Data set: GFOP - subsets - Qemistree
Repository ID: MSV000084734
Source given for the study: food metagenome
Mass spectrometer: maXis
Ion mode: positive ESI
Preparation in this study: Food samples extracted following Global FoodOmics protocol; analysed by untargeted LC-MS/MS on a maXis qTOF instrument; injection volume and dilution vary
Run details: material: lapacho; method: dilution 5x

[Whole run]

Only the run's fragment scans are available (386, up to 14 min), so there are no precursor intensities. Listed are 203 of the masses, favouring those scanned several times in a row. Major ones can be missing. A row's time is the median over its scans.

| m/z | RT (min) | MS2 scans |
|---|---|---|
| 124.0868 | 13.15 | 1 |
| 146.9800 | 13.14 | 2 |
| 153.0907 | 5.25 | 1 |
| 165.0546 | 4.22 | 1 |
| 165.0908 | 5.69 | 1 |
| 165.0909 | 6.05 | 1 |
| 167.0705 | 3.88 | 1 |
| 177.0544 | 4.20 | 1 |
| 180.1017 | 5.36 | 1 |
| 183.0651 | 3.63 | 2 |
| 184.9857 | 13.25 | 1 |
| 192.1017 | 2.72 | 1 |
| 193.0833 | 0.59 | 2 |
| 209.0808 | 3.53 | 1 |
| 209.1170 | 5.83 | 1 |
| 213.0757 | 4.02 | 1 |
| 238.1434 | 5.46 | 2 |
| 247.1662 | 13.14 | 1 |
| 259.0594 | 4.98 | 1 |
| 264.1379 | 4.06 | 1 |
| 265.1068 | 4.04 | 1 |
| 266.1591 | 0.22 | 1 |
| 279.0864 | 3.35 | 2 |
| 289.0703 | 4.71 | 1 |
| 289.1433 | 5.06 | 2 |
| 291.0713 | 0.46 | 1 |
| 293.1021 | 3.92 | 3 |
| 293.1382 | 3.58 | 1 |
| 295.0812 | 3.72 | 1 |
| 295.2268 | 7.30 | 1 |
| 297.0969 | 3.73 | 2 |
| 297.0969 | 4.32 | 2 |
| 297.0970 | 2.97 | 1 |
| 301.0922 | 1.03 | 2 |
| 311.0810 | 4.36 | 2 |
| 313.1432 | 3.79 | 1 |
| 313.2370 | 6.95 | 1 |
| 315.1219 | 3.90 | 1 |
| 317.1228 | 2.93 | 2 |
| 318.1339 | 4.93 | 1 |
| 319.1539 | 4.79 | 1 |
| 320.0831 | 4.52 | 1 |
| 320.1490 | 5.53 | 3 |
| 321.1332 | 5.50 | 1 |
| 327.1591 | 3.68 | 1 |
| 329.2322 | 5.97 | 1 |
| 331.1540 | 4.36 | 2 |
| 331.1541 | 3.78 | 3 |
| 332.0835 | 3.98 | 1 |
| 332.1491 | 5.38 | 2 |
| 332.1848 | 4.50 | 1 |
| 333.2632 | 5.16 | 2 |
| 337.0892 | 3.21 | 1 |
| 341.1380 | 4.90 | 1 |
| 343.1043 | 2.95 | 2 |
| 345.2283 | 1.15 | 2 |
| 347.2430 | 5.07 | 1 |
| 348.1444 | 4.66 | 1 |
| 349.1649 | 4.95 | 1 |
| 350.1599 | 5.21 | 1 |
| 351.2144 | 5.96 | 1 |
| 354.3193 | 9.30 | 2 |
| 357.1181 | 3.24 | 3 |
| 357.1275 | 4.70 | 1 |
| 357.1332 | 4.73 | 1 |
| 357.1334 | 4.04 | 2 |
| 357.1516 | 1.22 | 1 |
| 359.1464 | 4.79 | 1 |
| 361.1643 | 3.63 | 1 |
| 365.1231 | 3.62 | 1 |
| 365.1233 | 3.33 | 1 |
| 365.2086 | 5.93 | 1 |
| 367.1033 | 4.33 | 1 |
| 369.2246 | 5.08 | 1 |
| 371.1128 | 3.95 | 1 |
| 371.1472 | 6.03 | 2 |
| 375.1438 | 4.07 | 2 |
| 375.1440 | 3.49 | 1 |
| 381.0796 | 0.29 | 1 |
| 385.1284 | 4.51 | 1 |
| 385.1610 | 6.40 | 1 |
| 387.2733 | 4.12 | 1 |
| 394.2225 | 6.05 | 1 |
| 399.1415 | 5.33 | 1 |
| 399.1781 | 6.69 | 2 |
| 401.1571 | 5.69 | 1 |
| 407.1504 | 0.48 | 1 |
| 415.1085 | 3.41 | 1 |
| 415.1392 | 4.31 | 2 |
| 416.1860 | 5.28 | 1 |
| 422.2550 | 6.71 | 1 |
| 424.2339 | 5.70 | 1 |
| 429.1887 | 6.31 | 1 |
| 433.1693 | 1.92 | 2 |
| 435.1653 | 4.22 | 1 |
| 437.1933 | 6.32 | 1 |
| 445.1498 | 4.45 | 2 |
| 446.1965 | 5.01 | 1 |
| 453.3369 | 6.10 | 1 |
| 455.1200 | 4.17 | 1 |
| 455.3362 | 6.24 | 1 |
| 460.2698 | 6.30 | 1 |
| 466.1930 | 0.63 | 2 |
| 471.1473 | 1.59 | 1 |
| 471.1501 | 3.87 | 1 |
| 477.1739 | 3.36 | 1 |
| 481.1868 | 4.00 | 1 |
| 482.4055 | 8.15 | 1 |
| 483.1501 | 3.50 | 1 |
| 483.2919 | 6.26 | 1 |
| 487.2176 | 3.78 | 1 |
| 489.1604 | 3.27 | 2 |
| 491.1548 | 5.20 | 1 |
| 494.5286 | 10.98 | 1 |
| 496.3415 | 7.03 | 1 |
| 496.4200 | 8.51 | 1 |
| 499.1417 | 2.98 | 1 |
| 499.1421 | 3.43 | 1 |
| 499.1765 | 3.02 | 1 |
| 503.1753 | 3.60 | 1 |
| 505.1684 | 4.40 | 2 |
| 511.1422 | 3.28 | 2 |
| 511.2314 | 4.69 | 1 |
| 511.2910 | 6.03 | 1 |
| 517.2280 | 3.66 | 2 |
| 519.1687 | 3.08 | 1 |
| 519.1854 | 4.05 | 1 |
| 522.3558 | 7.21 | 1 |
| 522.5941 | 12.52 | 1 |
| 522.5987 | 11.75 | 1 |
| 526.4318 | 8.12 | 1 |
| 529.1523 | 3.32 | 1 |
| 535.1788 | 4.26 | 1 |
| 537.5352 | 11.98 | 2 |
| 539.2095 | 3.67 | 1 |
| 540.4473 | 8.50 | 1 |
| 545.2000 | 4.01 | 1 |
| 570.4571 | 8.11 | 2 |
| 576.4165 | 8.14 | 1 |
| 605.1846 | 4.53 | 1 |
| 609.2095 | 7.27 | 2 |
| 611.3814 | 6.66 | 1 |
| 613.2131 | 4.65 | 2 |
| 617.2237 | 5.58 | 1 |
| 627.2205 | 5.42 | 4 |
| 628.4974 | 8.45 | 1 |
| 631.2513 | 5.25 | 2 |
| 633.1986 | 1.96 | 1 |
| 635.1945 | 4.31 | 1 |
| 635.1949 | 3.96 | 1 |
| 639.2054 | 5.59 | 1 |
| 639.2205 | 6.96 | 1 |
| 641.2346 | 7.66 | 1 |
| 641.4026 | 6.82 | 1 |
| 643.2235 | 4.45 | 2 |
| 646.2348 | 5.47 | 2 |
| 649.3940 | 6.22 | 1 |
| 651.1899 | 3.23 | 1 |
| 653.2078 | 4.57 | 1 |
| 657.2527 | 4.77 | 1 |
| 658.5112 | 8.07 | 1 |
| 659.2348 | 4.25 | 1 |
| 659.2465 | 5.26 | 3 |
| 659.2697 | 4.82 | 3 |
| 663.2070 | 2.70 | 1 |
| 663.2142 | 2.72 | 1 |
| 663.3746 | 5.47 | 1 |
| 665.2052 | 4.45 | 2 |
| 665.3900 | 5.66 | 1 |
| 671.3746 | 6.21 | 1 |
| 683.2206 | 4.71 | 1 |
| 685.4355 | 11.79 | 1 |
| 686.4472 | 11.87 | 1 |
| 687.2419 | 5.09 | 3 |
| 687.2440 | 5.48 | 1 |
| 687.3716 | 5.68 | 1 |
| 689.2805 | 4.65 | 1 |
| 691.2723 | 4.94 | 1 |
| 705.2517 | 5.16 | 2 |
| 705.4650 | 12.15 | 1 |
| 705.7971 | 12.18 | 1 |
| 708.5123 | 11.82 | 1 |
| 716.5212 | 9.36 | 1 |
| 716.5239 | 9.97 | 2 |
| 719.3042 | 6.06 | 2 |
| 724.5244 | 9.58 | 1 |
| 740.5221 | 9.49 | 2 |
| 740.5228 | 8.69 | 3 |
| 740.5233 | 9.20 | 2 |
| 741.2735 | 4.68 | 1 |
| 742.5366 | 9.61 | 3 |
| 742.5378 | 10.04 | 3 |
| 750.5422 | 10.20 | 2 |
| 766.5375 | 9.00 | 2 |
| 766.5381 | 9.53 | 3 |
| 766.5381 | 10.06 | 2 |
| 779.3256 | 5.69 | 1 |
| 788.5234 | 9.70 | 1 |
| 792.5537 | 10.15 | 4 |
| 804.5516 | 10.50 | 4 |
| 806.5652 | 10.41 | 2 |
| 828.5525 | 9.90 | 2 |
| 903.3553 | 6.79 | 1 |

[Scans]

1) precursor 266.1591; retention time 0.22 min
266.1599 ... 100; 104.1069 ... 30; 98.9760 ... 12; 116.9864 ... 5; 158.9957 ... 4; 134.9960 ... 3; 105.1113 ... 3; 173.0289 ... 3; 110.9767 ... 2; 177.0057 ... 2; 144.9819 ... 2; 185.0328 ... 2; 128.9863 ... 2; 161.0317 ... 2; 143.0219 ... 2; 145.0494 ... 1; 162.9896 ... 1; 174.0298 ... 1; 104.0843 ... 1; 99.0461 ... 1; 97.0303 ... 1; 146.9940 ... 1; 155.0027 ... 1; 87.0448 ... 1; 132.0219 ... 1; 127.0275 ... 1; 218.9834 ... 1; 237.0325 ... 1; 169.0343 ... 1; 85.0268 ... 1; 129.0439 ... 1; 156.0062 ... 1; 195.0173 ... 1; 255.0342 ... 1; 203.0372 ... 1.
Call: Tentatively C[N+](C)(C)CCOC1OC(CO)C(O)C(O)C1O or a related isomer (C11H24NO6, [M]+). (p = 0.51).
Chance of each structure:
  C[N+](C)(C)CCOC1OC(CO)C(O)C(O)C1O as [M]+ (39%)
  5-aminopentyl beta-mannopyranoside, NCCCCCOC1OC(CO)C(O)C(O)C1O as [M+H]+ (6%)
  none of these (55%)
Fragment ions:
  266.1599 C11H24NO6+ precursor
  145.0494 C6H9O4+
  104.1069 C5H14NO+

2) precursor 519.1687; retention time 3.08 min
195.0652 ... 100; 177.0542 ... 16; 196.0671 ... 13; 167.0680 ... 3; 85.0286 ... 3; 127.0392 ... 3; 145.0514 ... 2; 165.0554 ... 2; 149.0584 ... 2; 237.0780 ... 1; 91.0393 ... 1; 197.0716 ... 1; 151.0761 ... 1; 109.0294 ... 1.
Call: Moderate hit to 6'-O-beta-D-Glucosylgentiopicroside, C=CC1C2=CCOC(=O)C2=COC1OC1OC(COC2OC(CO)C(O)C(O)C2O)C(O)C(O)C1O; C22H30O14 as [M+H]+. The formula is firmer than the structure.
Fragment ions:
  195.0652 C10H11O4+
  177.0542 C10H9O3+
  127.0392 C6H7O3+
  85.0286 C4H5O2+

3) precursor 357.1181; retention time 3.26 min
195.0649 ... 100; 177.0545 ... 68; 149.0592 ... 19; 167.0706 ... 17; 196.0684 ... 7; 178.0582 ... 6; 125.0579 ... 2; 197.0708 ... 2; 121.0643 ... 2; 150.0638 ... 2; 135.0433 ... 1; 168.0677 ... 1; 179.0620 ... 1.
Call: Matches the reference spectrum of Gentiopicroside. Formula C16H20O9, ion [M+H]+, structure C=CC1C2=CCOC(=O)C2=COC1OC1OC(CO)C(O)C(O)C1O. Isomers are not excluded.
Fragment ions:
  195.0649 C10H11O4+
  177.0545 C10H9O3+
  149.0592 C9H9O2+
  121.0643 C8H9O+

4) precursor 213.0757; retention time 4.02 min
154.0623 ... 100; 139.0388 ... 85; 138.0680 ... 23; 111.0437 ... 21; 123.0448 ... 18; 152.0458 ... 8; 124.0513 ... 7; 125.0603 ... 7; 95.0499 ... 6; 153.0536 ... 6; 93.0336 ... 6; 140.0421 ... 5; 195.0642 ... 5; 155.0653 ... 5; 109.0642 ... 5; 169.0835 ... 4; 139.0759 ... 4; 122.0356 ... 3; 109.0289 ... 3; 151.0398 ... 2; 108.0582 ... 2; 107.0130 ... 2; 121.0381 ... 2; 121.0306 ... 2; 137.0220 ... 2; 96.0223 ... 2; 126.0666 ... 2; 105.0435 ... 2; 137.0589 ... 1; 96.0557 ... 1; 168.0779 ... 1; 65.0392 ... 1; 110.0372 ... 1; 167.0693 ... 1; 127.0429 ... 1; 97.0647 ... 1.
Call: [M+H]+, C10H12O5, COc1cc(C(=O)O)cc(OC)c1OC, 3,4,5-Trimethoxybenzoic acid [level 2].
Fragment ions:
  195.0642 C10H11O4+ loss of H2O
  154.0623 C8H10O3+•
  153.0536 C8H9O3+ loss of C2H4O2
  151.0398 C8H7O3+ loss of C2H6O2
  139.0759 C8H11O2+ loss of C2H2O3
  139.0388 C7H7O3+ loss of C3H6O2
  138.0680 C8H10O2+•
  125.0603 C7H9O2+ loss of C3H4O3
  123.0448 C7H7O2+ loss of C3H6O3
  111.0437 C6H7O2+
  109.0642 C7H9O+
  109.0289 C6H5O2+
  95.0499 C6H7O+
  93.0336 C6H5O+
  65.0392 C5H5+

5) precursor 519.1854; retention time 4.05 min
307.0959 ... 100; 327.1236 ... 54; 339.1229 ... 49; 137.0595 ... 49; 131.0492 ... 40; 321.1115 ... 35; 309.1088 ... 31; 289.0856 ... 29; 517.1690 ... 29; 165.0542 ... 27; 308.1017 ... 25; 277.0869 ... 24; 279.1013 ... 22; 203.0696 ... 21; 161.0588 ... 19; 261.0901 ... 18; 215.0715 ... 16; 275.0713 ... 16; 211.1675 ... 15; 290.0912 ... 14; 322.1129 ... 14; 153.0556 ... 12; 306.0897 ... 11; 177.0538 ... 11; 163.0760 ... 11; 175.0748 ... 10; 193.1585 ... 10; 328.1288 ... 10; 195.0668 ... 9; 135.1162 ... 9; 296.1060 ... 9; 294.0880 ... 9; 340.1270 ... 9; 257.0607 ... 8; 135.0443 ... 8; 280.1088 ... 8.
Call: Tentatively COc1cc(C2Oc3c(OC)cc(C=CC=O)cc3C2COC2OC(CO)C(O)C(O)C2O)ccc1O or a related isomer (C26H30O11, [M+H]+). (p = 0.51). Class: 2-arylbenzofuran flavonoids.
Chance of each structure for C26H30O11 [M+H]+:
  COc1cc(C2Oc3c(OC)cc(C=CC=O)cc3C2COC2OC(CO)C(O)C(O)C2O)ccc1O (19%)
  none of these (81%)
Fragment ions:
  339.1229 C20H19O5+
  327.1236 C19H19O5+
  321.1115 C20H17O4+
  307.0959 C19H15O4+
  306.0897 C19H14O4+•
  279.1013 C18H15O3+
  277.0869 C18H13O3+
  275.0713 C18H11O3+
  261.0901 C18H13O2+
  203.0696 C12H11O3+
  193.1585 C13H21O+
  177.0538 C10H9O3+
  175.0748 C11H11O2+
  165.0542 C9H9O3+
  163.0760 C10H11O2+
  161.0588 C10H9O2+
  153.0556 C8H9O3+
  137.0595 C8H9O2+
  135.1162 C10H15+
  135.0443 C8H7O2+
  131.0492 C9H7O+

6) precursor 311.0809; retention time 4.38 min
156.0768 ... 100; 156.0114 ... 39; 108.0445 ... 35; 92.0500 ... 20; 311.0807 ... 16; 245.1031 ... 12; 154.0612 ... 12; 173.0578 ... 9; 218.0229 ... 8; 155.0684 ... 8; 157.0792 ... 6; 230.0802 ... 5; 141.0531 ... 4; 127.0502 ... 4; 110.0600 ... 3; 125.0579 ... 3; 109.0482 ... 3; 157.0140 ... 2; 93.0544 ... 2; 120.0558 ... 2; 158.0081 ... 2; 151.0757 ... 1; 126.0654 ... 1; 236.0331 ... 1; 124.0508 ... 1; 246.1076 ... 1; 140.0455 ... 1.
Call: Likely Sulfadimethoxine, COc1cc(NS(=O)(=O)c2ccc(N)cc2)nc(OC)n1 (C12H14N4O4S, [M+H]+). (p = 0.79).
Chance of each structure for C12H14N4O4S [M+H]+:
  Sulfadimethoxine, COc1cc(NS(=O)(=O)c2ccc(N)cc2)nc(OC)n1 (79%)
  sulphamoprine, COc1cc(OC)nc(NS(=O)(=O)c2ccc(N)cc2)n1 (9%)
  Sulfadoxine, COc1ncnc(NS(=O)(=O)c2ccc(N)cc2)c1OC (5%)
  none of these (7%)
Fragment ions:
  311.0807 C12H15N4O4S+ precursor
  245.1031 C12H13N4O2+ loss of H2O2S
  218.0229 C6H8N3O4S+ from *S(=O)(=O)Nc1cc(OC)nc(OC)n1
  156.0768 C6H10N3O2+ from *Nc1cc(OC)nc(OC)n1
  156.0114 C6H6NO2S+ from *S(=O)(=O)c1ccc(N)cc1
  154.0612 C6H8N3O2+ from *Nc1cc(OC)nc(OC)n1
  108.0445 C6H6NO+
  92.0500 C6H6N+ from *c1ccc(N)cc1

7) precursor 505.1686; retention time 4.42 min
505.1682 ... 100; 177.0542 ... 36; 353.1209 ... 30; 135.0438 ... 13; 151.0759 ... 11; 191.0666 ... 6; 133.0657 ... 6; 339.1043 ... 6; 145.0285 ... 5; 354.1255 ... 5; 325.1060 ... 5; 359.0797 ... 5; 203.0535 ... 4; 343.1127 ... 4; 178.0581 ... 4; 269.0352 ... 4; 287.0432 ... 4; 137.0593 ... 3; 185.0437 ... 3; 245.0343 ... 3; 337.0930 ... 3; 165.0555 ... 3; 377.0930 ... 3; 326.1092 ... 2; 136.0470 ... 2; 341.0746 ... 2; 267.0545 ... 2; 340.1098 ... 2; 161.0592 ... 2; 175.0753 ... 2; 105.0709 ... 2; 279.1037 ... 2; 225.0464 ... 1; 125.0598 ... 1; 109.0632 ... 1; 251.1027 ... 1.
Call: Tentatively 6-o-(4-methoxybenzoyl)ajugol, COc1ccc(C(=O)OC2CC(C)(O)C3C(OC4OC(CO)C(O)C(O)C4O)OC=CC23)cc1 or a related isomer (C23H30O11, [M+Na]+). (p = 0.51).
Chance of each structure for C23H30O11 [M+Na]+:
  6-o-(4-methoxybenzoyl)ajugol, COc1ccc(C(=O)OC2CC(C)(O)C3C(OC4OC(CO)C(O)C(O)C4O)OC=CC23)cc1 (35%)
  none of these (65%)
Fragment ions:
  505.1682 C23H30NaO11+ precursor
  353.1209 C15H22NaO8+
  339.1043 C14H20NaO8+
  337.0930 C16H17O8+
  325.1060 C17H18NaO5+
  203.0535 C6H12NaO6+
  185.0437 C8H9O5+
  177.0542 C10H9O3+
  175.0753 C11H11O2+
  165.0555 C9H9O3+
  161.0592 C10H9O2+
  151.0759 C9H11O2+
  145.0285 C9H5O2+
  137.0593 C8H9O2+
  135.0438 C8H7O2+
  133.0657 C9H9O+

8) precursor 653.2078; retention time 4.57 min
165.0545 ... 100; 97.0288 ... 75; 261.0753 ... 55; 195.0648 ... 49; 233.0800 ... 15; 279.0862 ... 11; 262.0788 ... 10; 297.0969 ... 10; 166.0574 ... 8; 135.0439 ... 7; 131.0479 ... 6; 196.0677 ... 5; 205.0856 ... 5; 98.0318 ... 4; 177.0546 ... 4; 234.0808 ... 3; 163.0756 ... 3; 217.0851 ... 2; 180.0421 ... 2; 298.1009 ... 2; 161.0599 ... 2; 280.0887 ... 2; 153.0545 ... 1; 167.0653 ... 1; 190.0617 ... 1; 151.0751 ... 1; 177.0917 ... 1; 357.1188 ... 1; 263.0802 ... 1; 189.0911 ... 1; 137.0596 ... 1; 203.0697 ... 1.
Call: Tentatively COc1ccc(C(=O)OCC2(O)COC(OCC3OC(Oc4cc(O)c5c(c4)CC(C)OC5=O)C(O)C(O)C3O)C2O)cc1OC or a related isomer (C30H36O16, [M+H]+). (p = 0.52). Class: Tannins.
Chance of each structure for C30H36O16 [M+H]+:
  COc1ccc(C(=O)OCC2(O)COC(OCC3OC(Oc4cc(O)c5c(c4)CC(C)OC5=O)C(O)C(O)C3O)C2O)cc1OC (40%)
  none of these (60%)
Fragment ions:
  297.0969 C14H17O7+
  279.0862 C14H15O6+
  261.0753 C14H13O5+
  233.0800 C13H13O4+
  205.0856 C12H13O3+
  195.0648 C10H11O4+
  165.0545 C9H9O3+
  135.0439 C8H7O2+
  97.0288 C5H5O2+

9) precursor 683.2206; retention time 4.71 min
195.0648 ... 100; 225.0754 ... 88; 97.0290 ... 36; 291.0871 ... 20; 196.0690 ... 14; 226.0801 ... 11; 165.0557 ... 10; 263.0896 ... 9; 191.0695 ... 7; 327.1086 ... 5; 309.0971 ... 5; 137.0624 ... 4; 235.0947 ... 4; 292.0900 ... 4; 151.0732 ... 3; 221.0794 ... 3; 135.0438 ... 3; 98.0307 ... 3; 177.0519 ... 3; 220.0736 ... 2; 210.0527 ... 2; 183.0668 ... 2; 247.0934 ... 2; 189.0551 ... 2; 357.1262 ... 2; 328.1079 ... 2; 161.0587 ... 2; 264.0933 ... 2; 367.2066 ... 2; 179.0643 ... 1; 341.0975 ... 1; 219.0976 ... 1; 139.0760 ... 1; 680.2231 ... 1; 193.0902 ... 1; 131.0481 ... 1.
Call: Tentatively COc1cc(C(=O)OCC2(O)COC(OCC3OC(Oc4cc(O)c5c(c4)CC(C)OC5=O)C(O)C(O)C3O)C2O)cc(OC)c1OC or a related isomer (C31H38O17, [M+H]+). (p = 0.51). Class: Tannins.
Chance of each structure for C31H38O17 [M+H]+:
  COc1cc(C(=O)OCC2(O)COC(OCC3OC(Oc4cc(O)c5c(c4)CC(C)OC5=O)C(O)C(O)C3O)C2O)cc(OC)c1OC (29%)
  none of these (71%)
Fragment ions:
  327.1086 C15H19O8+
  309.0971 C15H17O7+
  291.0871 C15H15O6+
  225.0754 C11H13O5+
  195.0648 C10H11O4+
  191.0695 C11H11O3+
  97.0290 C5H5O2+

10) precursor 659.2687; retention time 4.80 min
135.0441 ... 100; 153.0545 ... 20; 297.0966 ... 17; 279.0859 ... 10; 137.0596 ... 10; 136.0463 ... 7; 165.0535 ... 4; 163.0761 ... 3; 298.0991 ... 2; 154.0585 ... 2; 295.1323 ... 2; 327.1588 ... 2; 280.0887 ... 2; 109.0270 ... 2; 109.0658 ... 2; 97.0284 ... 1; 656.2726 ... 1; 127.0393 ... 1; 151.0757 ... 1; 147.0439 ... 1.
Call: Tentatively COc1ccc(C(=O)OCC2OC(Oc3ccc(CC(CO)C(CO)Cc4ccc(O)c(OC)c4)cc3OC)C(O)C(O)C2O)cc1 or a related isomer (C34H42O13, [M+H]+). (p = 0.52).
Chance of each structure for C34H42O13 [M+H]+:
  COc1ccc(C(=O)OCC2OC(Oc3ccc(CC(CO)C(CO)Cc4ccc(O)c(OC)c4)cc3OC)C(O)C(O)C2O)cc1 (39%)
  COc1ccc(C(=O)OCC2OC(OCC(Cc3ccc(O)c(OC)c3)C(CO)Cc3ccc(O)c(OC)c3)C(O)C(O)C2O)cc1 (in silico) (3%)
  none of these (58%)
Fragment ions:
  297.0966 C14H17O7+
  279.0859 C14H15O6+
  153.0545 C8H9O3+
  137.0596 C8H9O2+
  135.0441 C8H7O2+

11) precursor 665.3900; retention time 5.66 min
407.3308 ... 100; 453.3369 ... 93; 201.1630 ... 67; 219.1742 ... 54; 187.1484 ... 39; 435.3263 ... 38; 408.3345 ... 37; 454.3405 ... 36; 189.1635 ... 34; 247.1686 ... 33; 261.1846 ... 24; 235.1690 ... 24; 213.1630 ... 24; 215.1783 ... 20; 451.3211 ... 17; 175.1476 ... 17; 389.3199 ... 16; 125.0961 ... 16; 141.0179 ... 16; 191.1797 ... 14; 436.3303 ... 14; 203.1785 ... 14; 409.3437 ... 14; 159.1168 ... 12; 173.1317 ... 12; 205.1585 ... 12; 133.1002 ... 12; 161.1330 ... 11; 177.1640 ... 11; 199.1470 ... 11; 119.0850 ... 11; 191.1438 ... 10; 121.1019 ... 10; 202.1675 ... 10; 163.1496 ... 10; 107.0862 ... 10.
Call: Tentatively CC1(C)CCC2(C(=O)O)CCC3(C)C(=CCC4C5(C)CC(O)C(OC6OC(C(=O)O)C(O)C(O)C6O)C(C)(CO)C5CCC43C)C2C1 or a related isomer (C36H56O11, [M+H]+). (p = 0.52).
Fragment ions:
  453.3369 C30H45O3+
  451.3211 C30H43O3+
  435.3263 C30H43O2+
  407.3308 C29H43O+
  389.3199 C29H41+
  261.1846 C17H25O2+
  247.1686 C16H23O2+
  235.1690 C15H23O2+
  219.1742 C15H23O+
  213.1630 C16H21+
  205.1585 C14H21O+
  203.1785 C15H23+
  201.1630 C15H21+
  191.1797 C14H23+
  191.1438 C13H19O+
  189.1635 C14H21+
  187.1484 C14H19+
  177.1640 C13H21+
  175.1476 C13H19+
  173.1317 C13H17+
  161.1330 C12H17+
  159.1168 C12H15+
  141.0179 C6H5O4+
  133.1002 C10H13+
  125.0961 C8H13O+
  121.1019 C9H13+
  119.0850 C9H11+
  107.0862 C8H11+

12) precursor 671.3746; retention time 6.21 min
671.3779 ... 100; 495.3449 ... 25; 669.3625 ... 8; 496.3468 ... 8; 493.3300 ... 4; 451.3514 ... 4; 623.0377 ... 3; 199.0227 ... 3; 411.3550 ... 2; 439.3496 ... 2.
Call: [M+Na]+ of C36H56O10; probably CC1(C)CCC2(C(=O)O)CCC3(C)C(=CCC4C5(C)CCC(OC6OC(C(=O)O)C(O)C(O)C6O)C(C)(CO)C5CCC43C)C2C1 or a near isomer. (p = 0.75).
Fragment ions:
  671.3779 C36H56NaO10+ precursor
  495.3449 C30H48NaO4+
  199.0227 C8H7O6+

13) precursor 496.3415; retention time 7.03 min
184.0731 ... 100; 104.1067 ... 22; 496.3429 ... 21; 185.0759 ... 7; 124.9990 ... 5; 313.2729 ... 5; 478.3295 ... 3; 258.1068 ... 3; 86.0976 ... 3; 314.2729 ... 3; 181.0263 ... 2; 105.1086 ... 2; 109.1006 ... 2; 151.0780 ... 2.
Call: Lipid: LPC 16:0 (C24H50NO7P, [M+H]+).
Fragment ions:
  496.3429 C24H51NO7P+ precursor
  313.2729 C19H37O3+
  184.0731 C5H15NO4P+
  124.9990 C2H6O4P+
  104.1067 C5H14NO+

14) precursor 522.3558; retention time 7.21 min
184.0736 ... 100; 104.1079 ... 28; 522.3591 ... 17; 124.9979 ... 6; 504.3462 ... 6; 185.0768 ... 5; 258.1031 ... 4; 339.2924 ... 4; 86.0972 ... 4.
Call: [M+H]+ of LPC 18:1, C26H52NO7P (rule-based lipid annotation).
Fragment ions:
  522.3591 C26H53NO7P+ precursor
  504.3462 C26H51NO6P+ loss of H2O
  184.0736 C5H15NO4P+
  104.1079 C5H14NO+

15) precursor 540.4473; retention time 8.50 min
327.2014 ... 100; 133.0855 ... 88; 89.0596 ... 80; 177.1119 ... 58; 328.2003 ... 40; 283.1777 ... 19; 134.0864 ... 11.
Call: Tentatively CCCCCCCCCCCCCCOCCOCCOCCOCCOCCOCCOCCO or a related isomer (C28H58O8, [M+NH4]+). (p = 0.59). Class: Organooxygen compounds.
Fragment ions:
  327.2014 C14H31O8+

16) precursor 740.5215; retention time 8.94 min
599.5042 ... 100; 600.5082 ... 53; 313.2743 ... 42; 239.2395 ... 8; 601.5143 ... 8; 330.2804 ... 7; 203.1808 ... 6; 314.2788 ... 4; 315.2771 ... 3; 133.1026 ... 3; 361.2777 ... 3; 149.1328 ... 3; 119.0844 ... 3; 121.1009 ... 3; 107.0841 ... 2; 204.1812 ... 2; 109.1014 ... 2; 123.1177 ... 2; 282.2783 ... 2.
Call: Level 3: PE 36:4 | C41H74NO8P | [M+H]+. Only the total of carbons and double bonds is known.
Fragment ions:
  599.5042 C39H67O4+
  330.2804 C22H36NO+
  313.2743 C19H37O3+

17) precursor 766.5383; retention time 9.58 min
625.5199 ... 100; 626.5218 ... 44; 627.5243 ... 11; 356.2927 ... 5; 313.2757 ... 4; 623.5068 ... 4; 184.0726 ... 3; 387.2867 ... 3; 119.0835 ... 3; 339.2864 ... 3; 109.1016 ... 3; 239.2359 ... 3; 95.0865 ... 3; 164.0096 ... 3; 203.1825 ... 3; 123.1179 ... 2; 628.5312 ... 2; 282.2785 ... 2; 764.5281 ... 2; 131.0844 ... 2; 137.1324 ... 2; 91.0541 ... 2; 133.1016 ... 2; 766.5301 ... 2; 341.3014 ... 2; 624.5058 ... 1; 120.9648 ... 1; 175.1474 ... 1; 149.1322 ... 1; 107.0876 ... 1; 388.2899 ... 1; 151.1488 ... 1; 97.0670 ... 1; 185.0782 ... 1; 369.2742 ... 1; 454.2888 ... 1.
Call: Fragments are those of a phosphatidylethanolamine. Mass fits PE 38:5, C43H76NO8P, as [M+H]+. Sum composition; the individual chains are not resolved.
Fragment ions:
  625.5199 C41H69O4+

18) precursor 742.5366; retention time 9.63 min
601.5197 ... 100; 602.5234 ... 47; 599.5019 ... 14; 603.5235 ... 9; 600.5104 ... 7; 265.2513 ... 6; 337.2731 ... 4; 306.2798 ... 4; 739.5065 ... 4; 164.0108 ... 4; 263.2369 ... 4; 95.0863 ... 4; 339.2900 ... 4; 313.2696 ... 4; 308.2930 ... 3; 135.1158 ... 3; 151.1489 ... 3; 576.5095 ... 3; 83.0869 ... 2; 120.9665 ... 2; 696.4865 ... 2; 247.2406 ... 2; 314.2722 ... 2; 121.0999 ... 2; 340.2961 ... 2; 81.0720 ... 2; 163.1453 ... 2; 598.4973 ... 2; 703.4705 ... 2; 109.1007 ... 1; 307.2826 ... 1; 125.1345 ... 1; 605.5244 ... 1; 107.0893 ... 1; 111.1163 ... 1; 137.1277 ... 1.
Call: [M+H]+ of PE 36:3, C41H76NO8P (rule-based lipid annotation).
Fragment ions:
  601.5197 C39H69O4+
  600.5104 C35H71NO4P+
  599.5019 C39H67O4+
  337.2731 C21H37O3+
  306.2798 C20H36NO+
  265.2513 C18H33O+
  263.2369 C18H31O+
  164.0108 C4H7NO4P+

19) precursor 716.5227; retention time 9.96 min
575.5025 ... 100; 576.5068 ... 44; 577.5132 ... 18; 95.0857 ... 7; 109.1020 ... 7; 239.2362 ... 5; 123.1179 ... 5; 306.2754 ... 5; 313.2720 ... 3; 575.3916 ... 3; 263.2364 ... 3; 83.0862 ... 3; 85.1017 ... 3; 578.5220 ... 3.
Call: Lipid: PE 34:2 (C39H74NO8P, [M+H]+).
Fragment ions:
  575.5025 C37H67O4+
  239.2362 C16H31O+
  109.1020 C8H13+
  95.0857 C7H11+

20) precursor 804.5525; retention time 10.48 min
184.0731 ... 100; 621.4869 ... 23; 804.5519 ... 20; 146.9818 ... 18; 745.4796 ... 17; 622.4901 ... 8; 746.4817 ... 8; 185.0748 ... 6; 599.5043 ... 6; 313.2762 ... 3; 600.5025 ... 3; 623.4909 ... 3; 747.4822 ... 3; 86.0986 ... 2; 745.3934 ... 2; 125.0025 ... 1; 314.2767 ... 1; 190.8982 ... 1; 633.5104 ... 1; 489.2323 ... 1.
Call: [M+H]+ of PC 38:7, C46H78NO8P. (p = 0.94).
Fragment ions:
  804.5519 C46H79NO8P+ precursor
  745.4796 C43H70O8P+ loss of C3H9N
  599.5043 C39H67O4+
  184.0731 C5H15NO4P+

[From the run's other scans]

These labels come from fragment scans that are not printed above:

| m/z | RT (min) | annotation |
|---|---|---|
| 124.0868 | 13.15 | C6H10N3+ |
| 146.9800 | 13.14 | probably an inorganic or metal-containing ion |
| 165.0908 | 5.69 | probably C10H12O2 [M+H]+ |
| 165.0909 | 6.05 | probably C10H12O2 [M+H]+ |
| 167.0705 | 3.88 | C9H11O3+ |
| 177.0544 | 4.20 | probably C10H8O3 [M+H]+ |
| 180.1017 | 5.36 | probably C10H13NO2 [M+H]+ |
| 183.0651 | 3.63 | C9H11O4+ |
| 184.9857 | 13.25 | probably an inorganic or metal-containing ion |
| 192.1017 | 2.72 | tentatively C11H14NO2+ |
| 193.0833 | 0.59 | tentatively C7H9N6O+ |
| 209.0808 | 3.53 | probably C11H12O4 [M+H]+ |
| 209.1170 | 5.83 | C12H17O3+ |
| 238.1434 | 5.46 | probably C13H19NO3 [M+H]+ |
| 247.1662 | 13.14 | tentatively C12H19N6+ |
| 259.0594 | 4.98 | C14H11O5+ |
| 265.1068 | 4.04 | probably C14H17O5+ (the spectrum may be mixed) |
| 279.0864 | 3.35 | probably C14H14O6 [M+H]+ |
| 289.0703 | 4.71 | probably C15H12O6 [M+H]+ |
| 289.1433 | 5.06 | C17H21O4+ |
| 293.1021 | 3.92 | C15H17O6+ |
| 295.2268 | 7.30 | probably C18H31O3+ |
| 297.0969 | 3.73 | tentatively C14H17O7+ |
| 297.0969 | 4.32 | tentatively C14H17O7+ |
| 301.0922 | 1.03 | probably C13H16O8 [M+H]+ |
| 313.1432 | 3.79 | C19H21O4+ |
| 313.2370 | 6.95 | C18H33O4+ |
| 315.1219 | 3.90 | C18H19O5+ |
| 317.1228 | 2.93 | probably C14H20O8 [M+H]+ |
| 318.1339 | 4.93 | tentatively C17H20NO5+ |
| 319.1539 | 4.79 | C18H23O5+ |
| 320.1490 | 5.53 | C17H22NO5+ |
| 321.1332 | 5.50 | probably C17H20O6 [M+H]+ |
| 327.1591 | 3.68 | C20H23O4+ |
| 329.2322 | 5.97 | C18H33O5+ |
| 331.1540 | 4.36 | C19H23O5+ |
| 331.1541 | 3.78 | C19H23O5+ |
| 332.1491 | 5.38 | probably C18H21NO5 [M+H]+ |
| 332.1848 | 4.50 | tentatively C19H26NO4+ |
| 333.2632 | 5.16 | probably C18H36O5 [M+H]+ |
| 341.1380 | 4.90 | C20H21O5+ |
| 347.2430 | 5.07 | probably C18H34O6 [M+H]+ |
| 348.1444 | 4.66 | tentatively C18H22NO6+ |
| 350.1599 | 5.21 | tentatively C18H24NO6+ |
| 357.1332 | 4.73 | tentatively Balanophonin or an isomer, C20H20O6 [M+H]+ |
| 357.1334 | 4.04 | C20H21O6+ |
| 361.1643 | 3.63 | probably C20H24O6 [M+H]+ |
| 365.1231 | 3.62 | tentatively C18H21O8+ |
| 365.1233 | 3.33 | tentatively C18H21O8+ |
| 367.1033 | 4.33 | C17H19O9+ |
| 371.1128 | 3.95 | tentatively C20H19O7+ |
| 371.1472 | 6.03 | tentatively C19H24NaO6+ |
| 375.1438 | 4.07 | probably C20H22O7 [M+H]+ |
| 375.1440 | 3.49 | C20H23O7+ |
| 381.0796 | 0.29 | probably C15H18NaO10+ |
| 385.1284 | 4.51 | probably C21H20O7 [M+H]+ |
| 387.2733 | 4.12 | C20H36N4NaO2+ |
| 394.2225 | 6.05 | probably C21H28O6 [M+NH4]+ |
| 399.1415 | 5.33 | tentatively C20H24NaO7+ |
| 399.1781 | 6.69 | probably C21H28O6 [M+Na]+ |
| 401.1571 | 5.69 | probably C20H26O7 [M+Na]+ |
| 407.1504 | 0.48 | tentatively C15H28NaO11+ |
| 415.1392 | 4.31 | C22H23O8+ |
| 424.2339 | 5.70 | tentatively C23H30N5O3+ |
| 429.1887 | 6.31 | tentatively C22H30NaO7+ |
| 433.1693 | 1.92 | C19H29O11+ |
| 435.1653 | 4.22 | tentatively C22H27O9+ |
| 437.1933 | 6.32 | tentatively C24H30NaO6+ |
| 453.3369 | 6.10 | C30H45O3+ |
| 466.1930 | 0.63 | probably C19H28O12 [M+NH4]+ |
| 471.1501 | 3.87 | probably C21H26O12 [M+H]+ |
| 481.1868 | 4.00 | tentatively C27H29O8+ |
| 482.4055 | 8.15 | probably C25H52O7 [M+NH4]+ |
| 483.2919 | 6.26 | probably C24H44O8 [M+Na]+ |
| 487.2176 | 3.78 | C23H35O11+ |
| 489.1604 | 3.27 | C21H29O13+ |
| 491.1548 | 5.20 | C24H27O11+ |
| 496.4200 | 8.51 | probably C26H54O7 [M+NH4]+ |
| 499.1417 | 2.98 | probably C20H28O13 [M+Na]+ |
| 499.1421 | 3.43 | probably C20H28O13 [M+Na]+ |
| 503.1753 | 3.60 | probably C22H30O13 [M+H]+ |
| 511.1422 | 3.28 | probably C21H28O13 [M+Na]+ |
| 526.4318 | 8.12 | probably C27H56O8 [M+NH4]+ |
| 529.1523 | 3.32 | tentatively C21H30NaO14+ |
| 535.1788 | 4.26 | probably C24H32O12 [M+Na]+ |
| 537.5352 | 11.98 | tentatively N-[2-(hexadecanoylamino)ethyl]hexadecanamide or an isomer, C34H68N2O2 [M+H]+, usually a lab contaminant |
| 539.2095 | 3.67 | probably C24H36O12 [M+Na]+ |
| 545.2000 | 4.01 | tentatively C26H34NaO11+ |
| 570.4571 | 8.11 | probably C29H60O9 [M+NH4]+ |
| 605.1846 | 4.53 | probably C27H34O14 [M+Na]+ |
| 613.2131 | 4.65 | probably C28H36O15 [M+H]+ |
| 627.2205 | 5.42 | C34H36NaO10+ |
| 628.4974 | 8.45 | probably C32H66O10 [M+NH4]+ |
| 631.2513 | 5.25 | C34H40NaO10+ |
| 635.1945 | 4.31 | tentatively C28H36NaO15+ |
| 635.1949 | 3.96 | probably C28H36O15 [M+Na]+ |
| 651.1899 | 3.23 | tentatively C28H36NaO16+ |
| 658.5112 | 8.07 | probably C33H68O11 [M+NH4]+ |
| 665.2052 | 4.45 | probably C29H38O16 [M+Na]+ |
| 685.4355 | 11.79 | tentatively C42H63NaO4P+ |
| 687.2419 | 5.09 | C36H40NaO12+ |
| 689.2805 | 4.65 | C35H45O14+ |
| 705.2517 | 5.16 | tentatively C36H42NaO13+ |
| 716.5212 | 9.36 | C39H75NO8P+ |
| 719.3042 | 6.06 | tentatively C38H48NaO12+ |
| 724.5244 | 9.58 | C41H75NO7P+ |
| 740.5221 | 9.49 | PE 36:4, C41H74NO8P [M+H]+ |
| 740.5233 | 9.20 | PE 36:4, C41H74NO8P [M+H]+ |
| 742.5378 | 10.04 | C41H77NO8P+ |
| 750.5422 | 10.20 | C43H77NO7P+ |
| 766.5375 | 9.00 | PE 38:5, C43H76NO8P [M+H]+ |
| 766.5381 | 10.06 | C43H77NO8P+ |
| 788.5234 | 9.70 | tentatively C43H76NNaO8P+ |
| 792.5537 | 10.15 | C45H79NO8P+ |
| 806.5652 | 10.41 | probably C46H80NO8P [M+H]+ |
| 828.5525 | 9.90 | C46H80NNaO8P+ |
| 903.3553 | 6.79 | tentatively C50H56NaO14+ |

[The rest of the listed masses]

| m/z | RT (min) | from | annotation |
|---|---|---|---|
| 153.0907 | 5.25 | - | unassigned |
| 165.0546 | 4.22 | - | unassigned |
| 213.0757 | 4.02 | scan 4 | putatively 3,4,5-Trimethoxybenzoic acid, C10H12O5 [M+H]+ |
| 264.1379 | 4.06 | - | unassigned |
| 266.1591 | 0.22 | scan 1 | tentatively C[N+](C)(C)CCOC1OC(CO)C(O)C(O)C1O or an isomer, C11H24NO6 [M]+ |
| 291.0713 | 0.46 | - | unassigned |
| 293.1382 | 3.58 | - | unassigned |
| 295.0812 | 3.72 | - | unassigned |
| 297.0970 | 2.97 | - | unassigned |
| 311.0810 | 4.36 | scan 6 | likely Sulfadimethoxine, C12H14N4O4S [M+H]+, often an added standard |
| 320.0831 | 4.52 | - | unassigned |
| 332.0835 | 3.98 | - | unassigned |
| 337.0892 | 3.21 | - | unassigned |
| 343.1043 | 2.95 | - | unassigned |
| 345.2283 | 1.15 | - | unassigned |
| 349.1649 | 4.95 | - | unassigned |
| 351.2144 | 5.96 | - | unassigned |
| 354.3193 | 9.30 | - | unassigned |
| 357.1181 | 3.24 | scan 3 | putatively Gentiopicroside or an isomer, C16H20O9 [M+H]+ |
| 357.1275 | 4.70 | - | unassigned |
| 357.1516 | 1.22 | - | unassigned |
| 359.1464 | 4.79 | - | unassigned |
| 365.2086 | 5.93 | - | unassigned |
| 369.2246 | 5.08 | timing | probably [M+Na]+ of the molecule that gives 347.2430 (C18H34O6) |
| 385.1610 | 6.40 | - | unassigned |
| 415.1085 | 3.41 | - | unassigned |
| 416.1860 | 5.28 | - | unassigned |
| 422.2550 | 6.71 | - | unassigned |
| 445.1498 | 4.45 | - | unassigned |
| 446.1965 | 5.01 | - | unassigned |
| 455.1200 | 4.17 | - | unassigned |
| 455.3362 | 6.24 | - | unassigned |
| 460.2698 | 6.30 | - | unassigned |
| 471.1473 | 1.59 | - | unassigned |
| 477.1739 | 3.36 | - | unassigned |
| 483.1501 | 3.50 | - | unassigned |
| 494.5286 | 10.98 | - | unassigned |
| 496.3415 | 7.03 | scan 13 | LPC 16:0, C24H50NO7P [M+H]+ |
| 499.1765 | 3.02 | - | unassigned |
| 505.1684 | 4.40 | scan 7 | tentatively 6-o-(4-methoxybenzoyl)ajugol or an isomer, C23H30O11 [M+Na]+ |
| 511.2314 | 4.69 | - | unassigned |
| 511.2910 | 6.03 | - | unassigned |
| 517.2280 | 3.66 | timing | probably [M+H]+ of the molecule that gives 539.2095 (C24H36O12) |
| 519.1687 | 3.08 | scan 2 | tentatively 6'-O-beta-D-Glucosylgentiopicroside or an isomer, C22H30O14 [M+H]+ |
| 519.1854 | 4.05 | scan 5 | tentatively COc1cc(C2Oc3c(OC)cc(C=CC=O)cc3C2COC2OC(CO)C(O)C(O)C2O)ccc1O or an isomer, C26H30O11 [M+H]+ |
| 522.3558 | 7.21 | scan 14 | LPC 18:1, C26H52NO7P [M+H]+ |
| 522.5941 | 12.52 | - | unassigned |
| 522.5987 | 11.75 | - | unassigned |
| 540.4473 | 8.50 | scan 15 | tentatively CCCCCCCCCCCCCCOCCOCCOCCOCCOCCOCCOCCO or an isomer, C28H58O8 [M+NH4]+, usually a lab contaminant |
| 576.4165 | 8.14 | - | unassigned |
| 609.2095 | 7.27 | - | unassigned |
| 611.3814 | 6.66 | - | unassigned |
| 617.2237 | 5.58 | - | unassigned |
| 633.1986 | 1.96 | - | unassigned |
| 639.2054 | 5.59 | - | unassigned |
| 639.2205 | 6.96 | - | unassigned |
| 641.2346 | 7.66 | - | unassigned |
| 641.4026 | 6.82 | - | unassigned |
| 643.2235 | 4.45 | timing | probably [M+H]+ of the molecule that gives 665.2052 (C29H38O16) |
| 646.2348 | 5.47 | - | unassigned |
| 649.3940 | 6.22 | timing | probably [M+H]+ of the molecule that gives 671.3746 (C36H56O10) |
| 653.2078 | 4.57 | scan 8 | tentatively COc1ccc(C(=O)OCC2(O)COC(OCC3OC(Oc4cc(O)c5c(c4)CC(C)OC5=O)C(O)C(O)C3O)C2O)cc1OC or an isomer, C30H36O16 [M+H]+ |
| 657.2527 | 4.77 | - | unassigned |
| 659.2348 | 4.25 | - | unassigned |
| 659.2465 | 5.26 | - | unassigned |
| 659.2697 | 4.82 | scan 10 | tentatively COc1ccc(C(=O)OCC2OC(Oc3ccc(CC(CO)C(CO)Cc4ccc(O)c(OC)c4)cc3OC)C(O)C(O)C2O)cc1 or an isomer, C34H42O13 [M+H]+ |
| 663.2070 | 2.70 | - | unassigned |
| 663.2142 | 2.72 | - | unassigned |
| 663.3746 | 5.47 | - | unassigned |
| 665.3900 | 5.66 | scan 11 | tentatively CC1(C)CCC2(C(=O)O)CCC3(C)C(=CCC4C5(C)CC(O)C(OC6OC(C(=O)O)C(O)C(O)C6O)C(C)(CO)C5CCC43C)C2C1 or an isomer, C36H56O11 [M+H]+ |
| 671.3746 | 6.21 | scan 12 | likely CC1(C)CCC2(C(=O)O)CCC3(C)C(=CCC4C5(C)CCC(OC6OC(C(=O)O)C(O)C(O)C6O)C(C)(CO)C5CCC43C)C2C1 or an isomer, C36H56O10 [M+Na]+ |
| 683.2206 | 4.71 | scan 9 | tentatively COc1cc(C(=O)OCC2(O)COC(OCC3OC(Oc4cc(O)c5c(c4)CC(C)OC5=O)C(O)C(O)C3O)C2O)cc(OC)c1OC or an isomer, C31H38O17 [M+H]+ |
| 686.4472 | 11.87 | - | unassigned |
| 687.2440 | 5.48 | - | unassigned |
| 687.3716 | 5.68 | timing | probably [M+Na]+ of the molecule that gives 665.3900 (C36H56O11) |
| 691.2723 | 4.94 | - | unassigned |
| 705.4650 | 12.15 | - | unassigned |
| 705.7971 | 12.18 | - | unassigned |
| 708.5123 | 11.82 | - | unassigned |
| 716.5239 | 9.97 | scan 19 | PE 34:2, C39H74NO8P [M+H]+ |
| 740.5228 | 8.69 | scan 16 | PE 36:4, C41H74NO8P [M+H]+ |
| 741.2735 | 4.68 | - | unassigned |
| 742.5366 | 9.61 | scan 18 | PE 36:3, C41H76NO8P [M+H]+ |
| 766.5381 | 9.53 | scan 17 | PE 38:5, C43H76NO8P [M+H]+ |
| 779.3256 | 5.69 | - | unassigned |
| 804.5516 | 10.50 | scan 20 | PC 38:7, C46H78NO8P [M+H]+ |

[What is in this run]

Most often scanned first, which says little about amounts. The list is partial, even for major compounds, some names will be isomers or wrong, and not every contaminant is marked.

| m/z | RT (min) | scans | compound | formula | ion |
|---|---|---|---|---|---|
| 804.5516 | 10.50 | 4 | PC 38:7 | C46H78NO8P | [M+H]+ |
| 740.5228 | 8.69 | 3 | PE 36:4 | C41H74NO8P | [M+H]+ |
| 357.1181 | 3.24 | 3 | putatively Gentiopicroside or an isomer | C16H20O9 | [M+H]+ |
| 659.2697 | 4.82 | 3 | tentatively COc1ccc(C(=O)OCC2OC(Oc3ccc(CC(CO)C(CO)Cc4ccc(O)c(OC)c4)cc3OC)C(O)C(O)C2O)cc1 or an isomer | C34H42O13 | [M+H]+ |
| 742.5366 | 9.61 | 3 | PE 36:3 | C41H76NO8P | [M+H]+ |
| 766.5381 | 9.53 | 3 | PE 38:5 | C43H76NO8P | [M+H]+ |
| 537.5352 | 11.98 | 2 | tentatively N-[2-(hexadecanoylamino)ethyl]hexadecanamide or an isomer, usually a lab contaminant | C34H68N2O2 | [M+H]+ |
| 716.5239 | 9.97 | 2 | PE 34:2 | C39H74NO8P | [M+H]+ |
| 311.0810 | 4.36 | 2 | likely Sulfadimethoxine, often an added standard | C12H14N4O4S | [M+H]+ |
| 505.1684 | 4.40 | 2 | tentatively 6-o-(4-methoxybenzoyl)ajugol or an isomer | C23H30O11 | [M+Na]+ |
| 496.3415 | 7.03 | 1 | LPC 16:0 | C24H50NO7P | [M+H]+ |
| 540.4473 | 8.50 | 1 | tentatively CCCCCCCCCCCCCCOCCOCCOCCOCCOCCOCCOCCO or an isomer, usually a lab contaminant | C28H58O8 | [M+NH4]+ |
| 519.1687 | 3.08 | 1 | tentatively 6'-O-beta-D-Glucosylgentiopicroside or an isomer | C22H30O14 | [M+H]+ |
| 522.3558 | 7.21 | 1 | LPC 18:1 | C26H52NO7P | [M+H]+ |
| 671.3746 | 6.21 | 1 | likely CC1(C)CCC2(C(=O)O)CCC3(C)C(=CCC4C5(C)CCC(OC6OC(C(=O)O)C(O)C(O)C6O)C(C)(CO)C5CCC43C)C2C1 or an isomer | C36H56O10 | [M+Na]+ |
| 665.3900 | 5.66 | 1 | tentatively CC1(C)CCC2(C(=O)O)CCC3(C)C(=CCC4C5(C)CC(O)C(OC6OC(C(=O)O)C(O)C(O)C6O)C(C)(CO)C5CCC43C)C2C1 or an isomer | C36H56O11 | [M+H]+ |
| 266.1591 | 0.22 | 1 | tentatively C[N+](C)(C)CCOC1OC(CO)C(O)C(O)C1O or an isomer | C11H24NO6 | [M]+ |
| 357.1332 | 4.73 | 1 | tentatively Balanophonin or an isomer | C20H20O6 | [M+H]+ |
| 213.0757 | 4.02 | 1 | putatively 3,4,5-Trimethoxybenzoic acid | C10H12O5 | [M+H]+ |
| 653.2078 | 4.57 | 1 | tentatively COc1ccc(C(=O)OCC2(O)COC(OCC3OC(Oc4cc(O)c5c(c4)CC(C)OC5=O)C(O)C(O)C3O)C2O)cc1OC or an isomer | C30H36O16 | [M+H]+ |
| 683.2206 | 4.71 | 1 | tentatively COc1cc(C(=O)OCC2(O)COC(OCC3OC(Oc4cc(O)c5c(c4)CC(C)OC5=O)C(O)C(O)C3O)C2O)cc(OC)c1OC or an isomer | C31H38O17 | [M+H]+ |
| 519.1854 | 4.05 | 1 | tentatively COc1cc(C2Oc3c(OC)cc(C=CC=O)cc3C2COC2OC(CO)C(O)C(O)C2O)ccc1O or an isomer | C26H30O11 | [M+H]+ |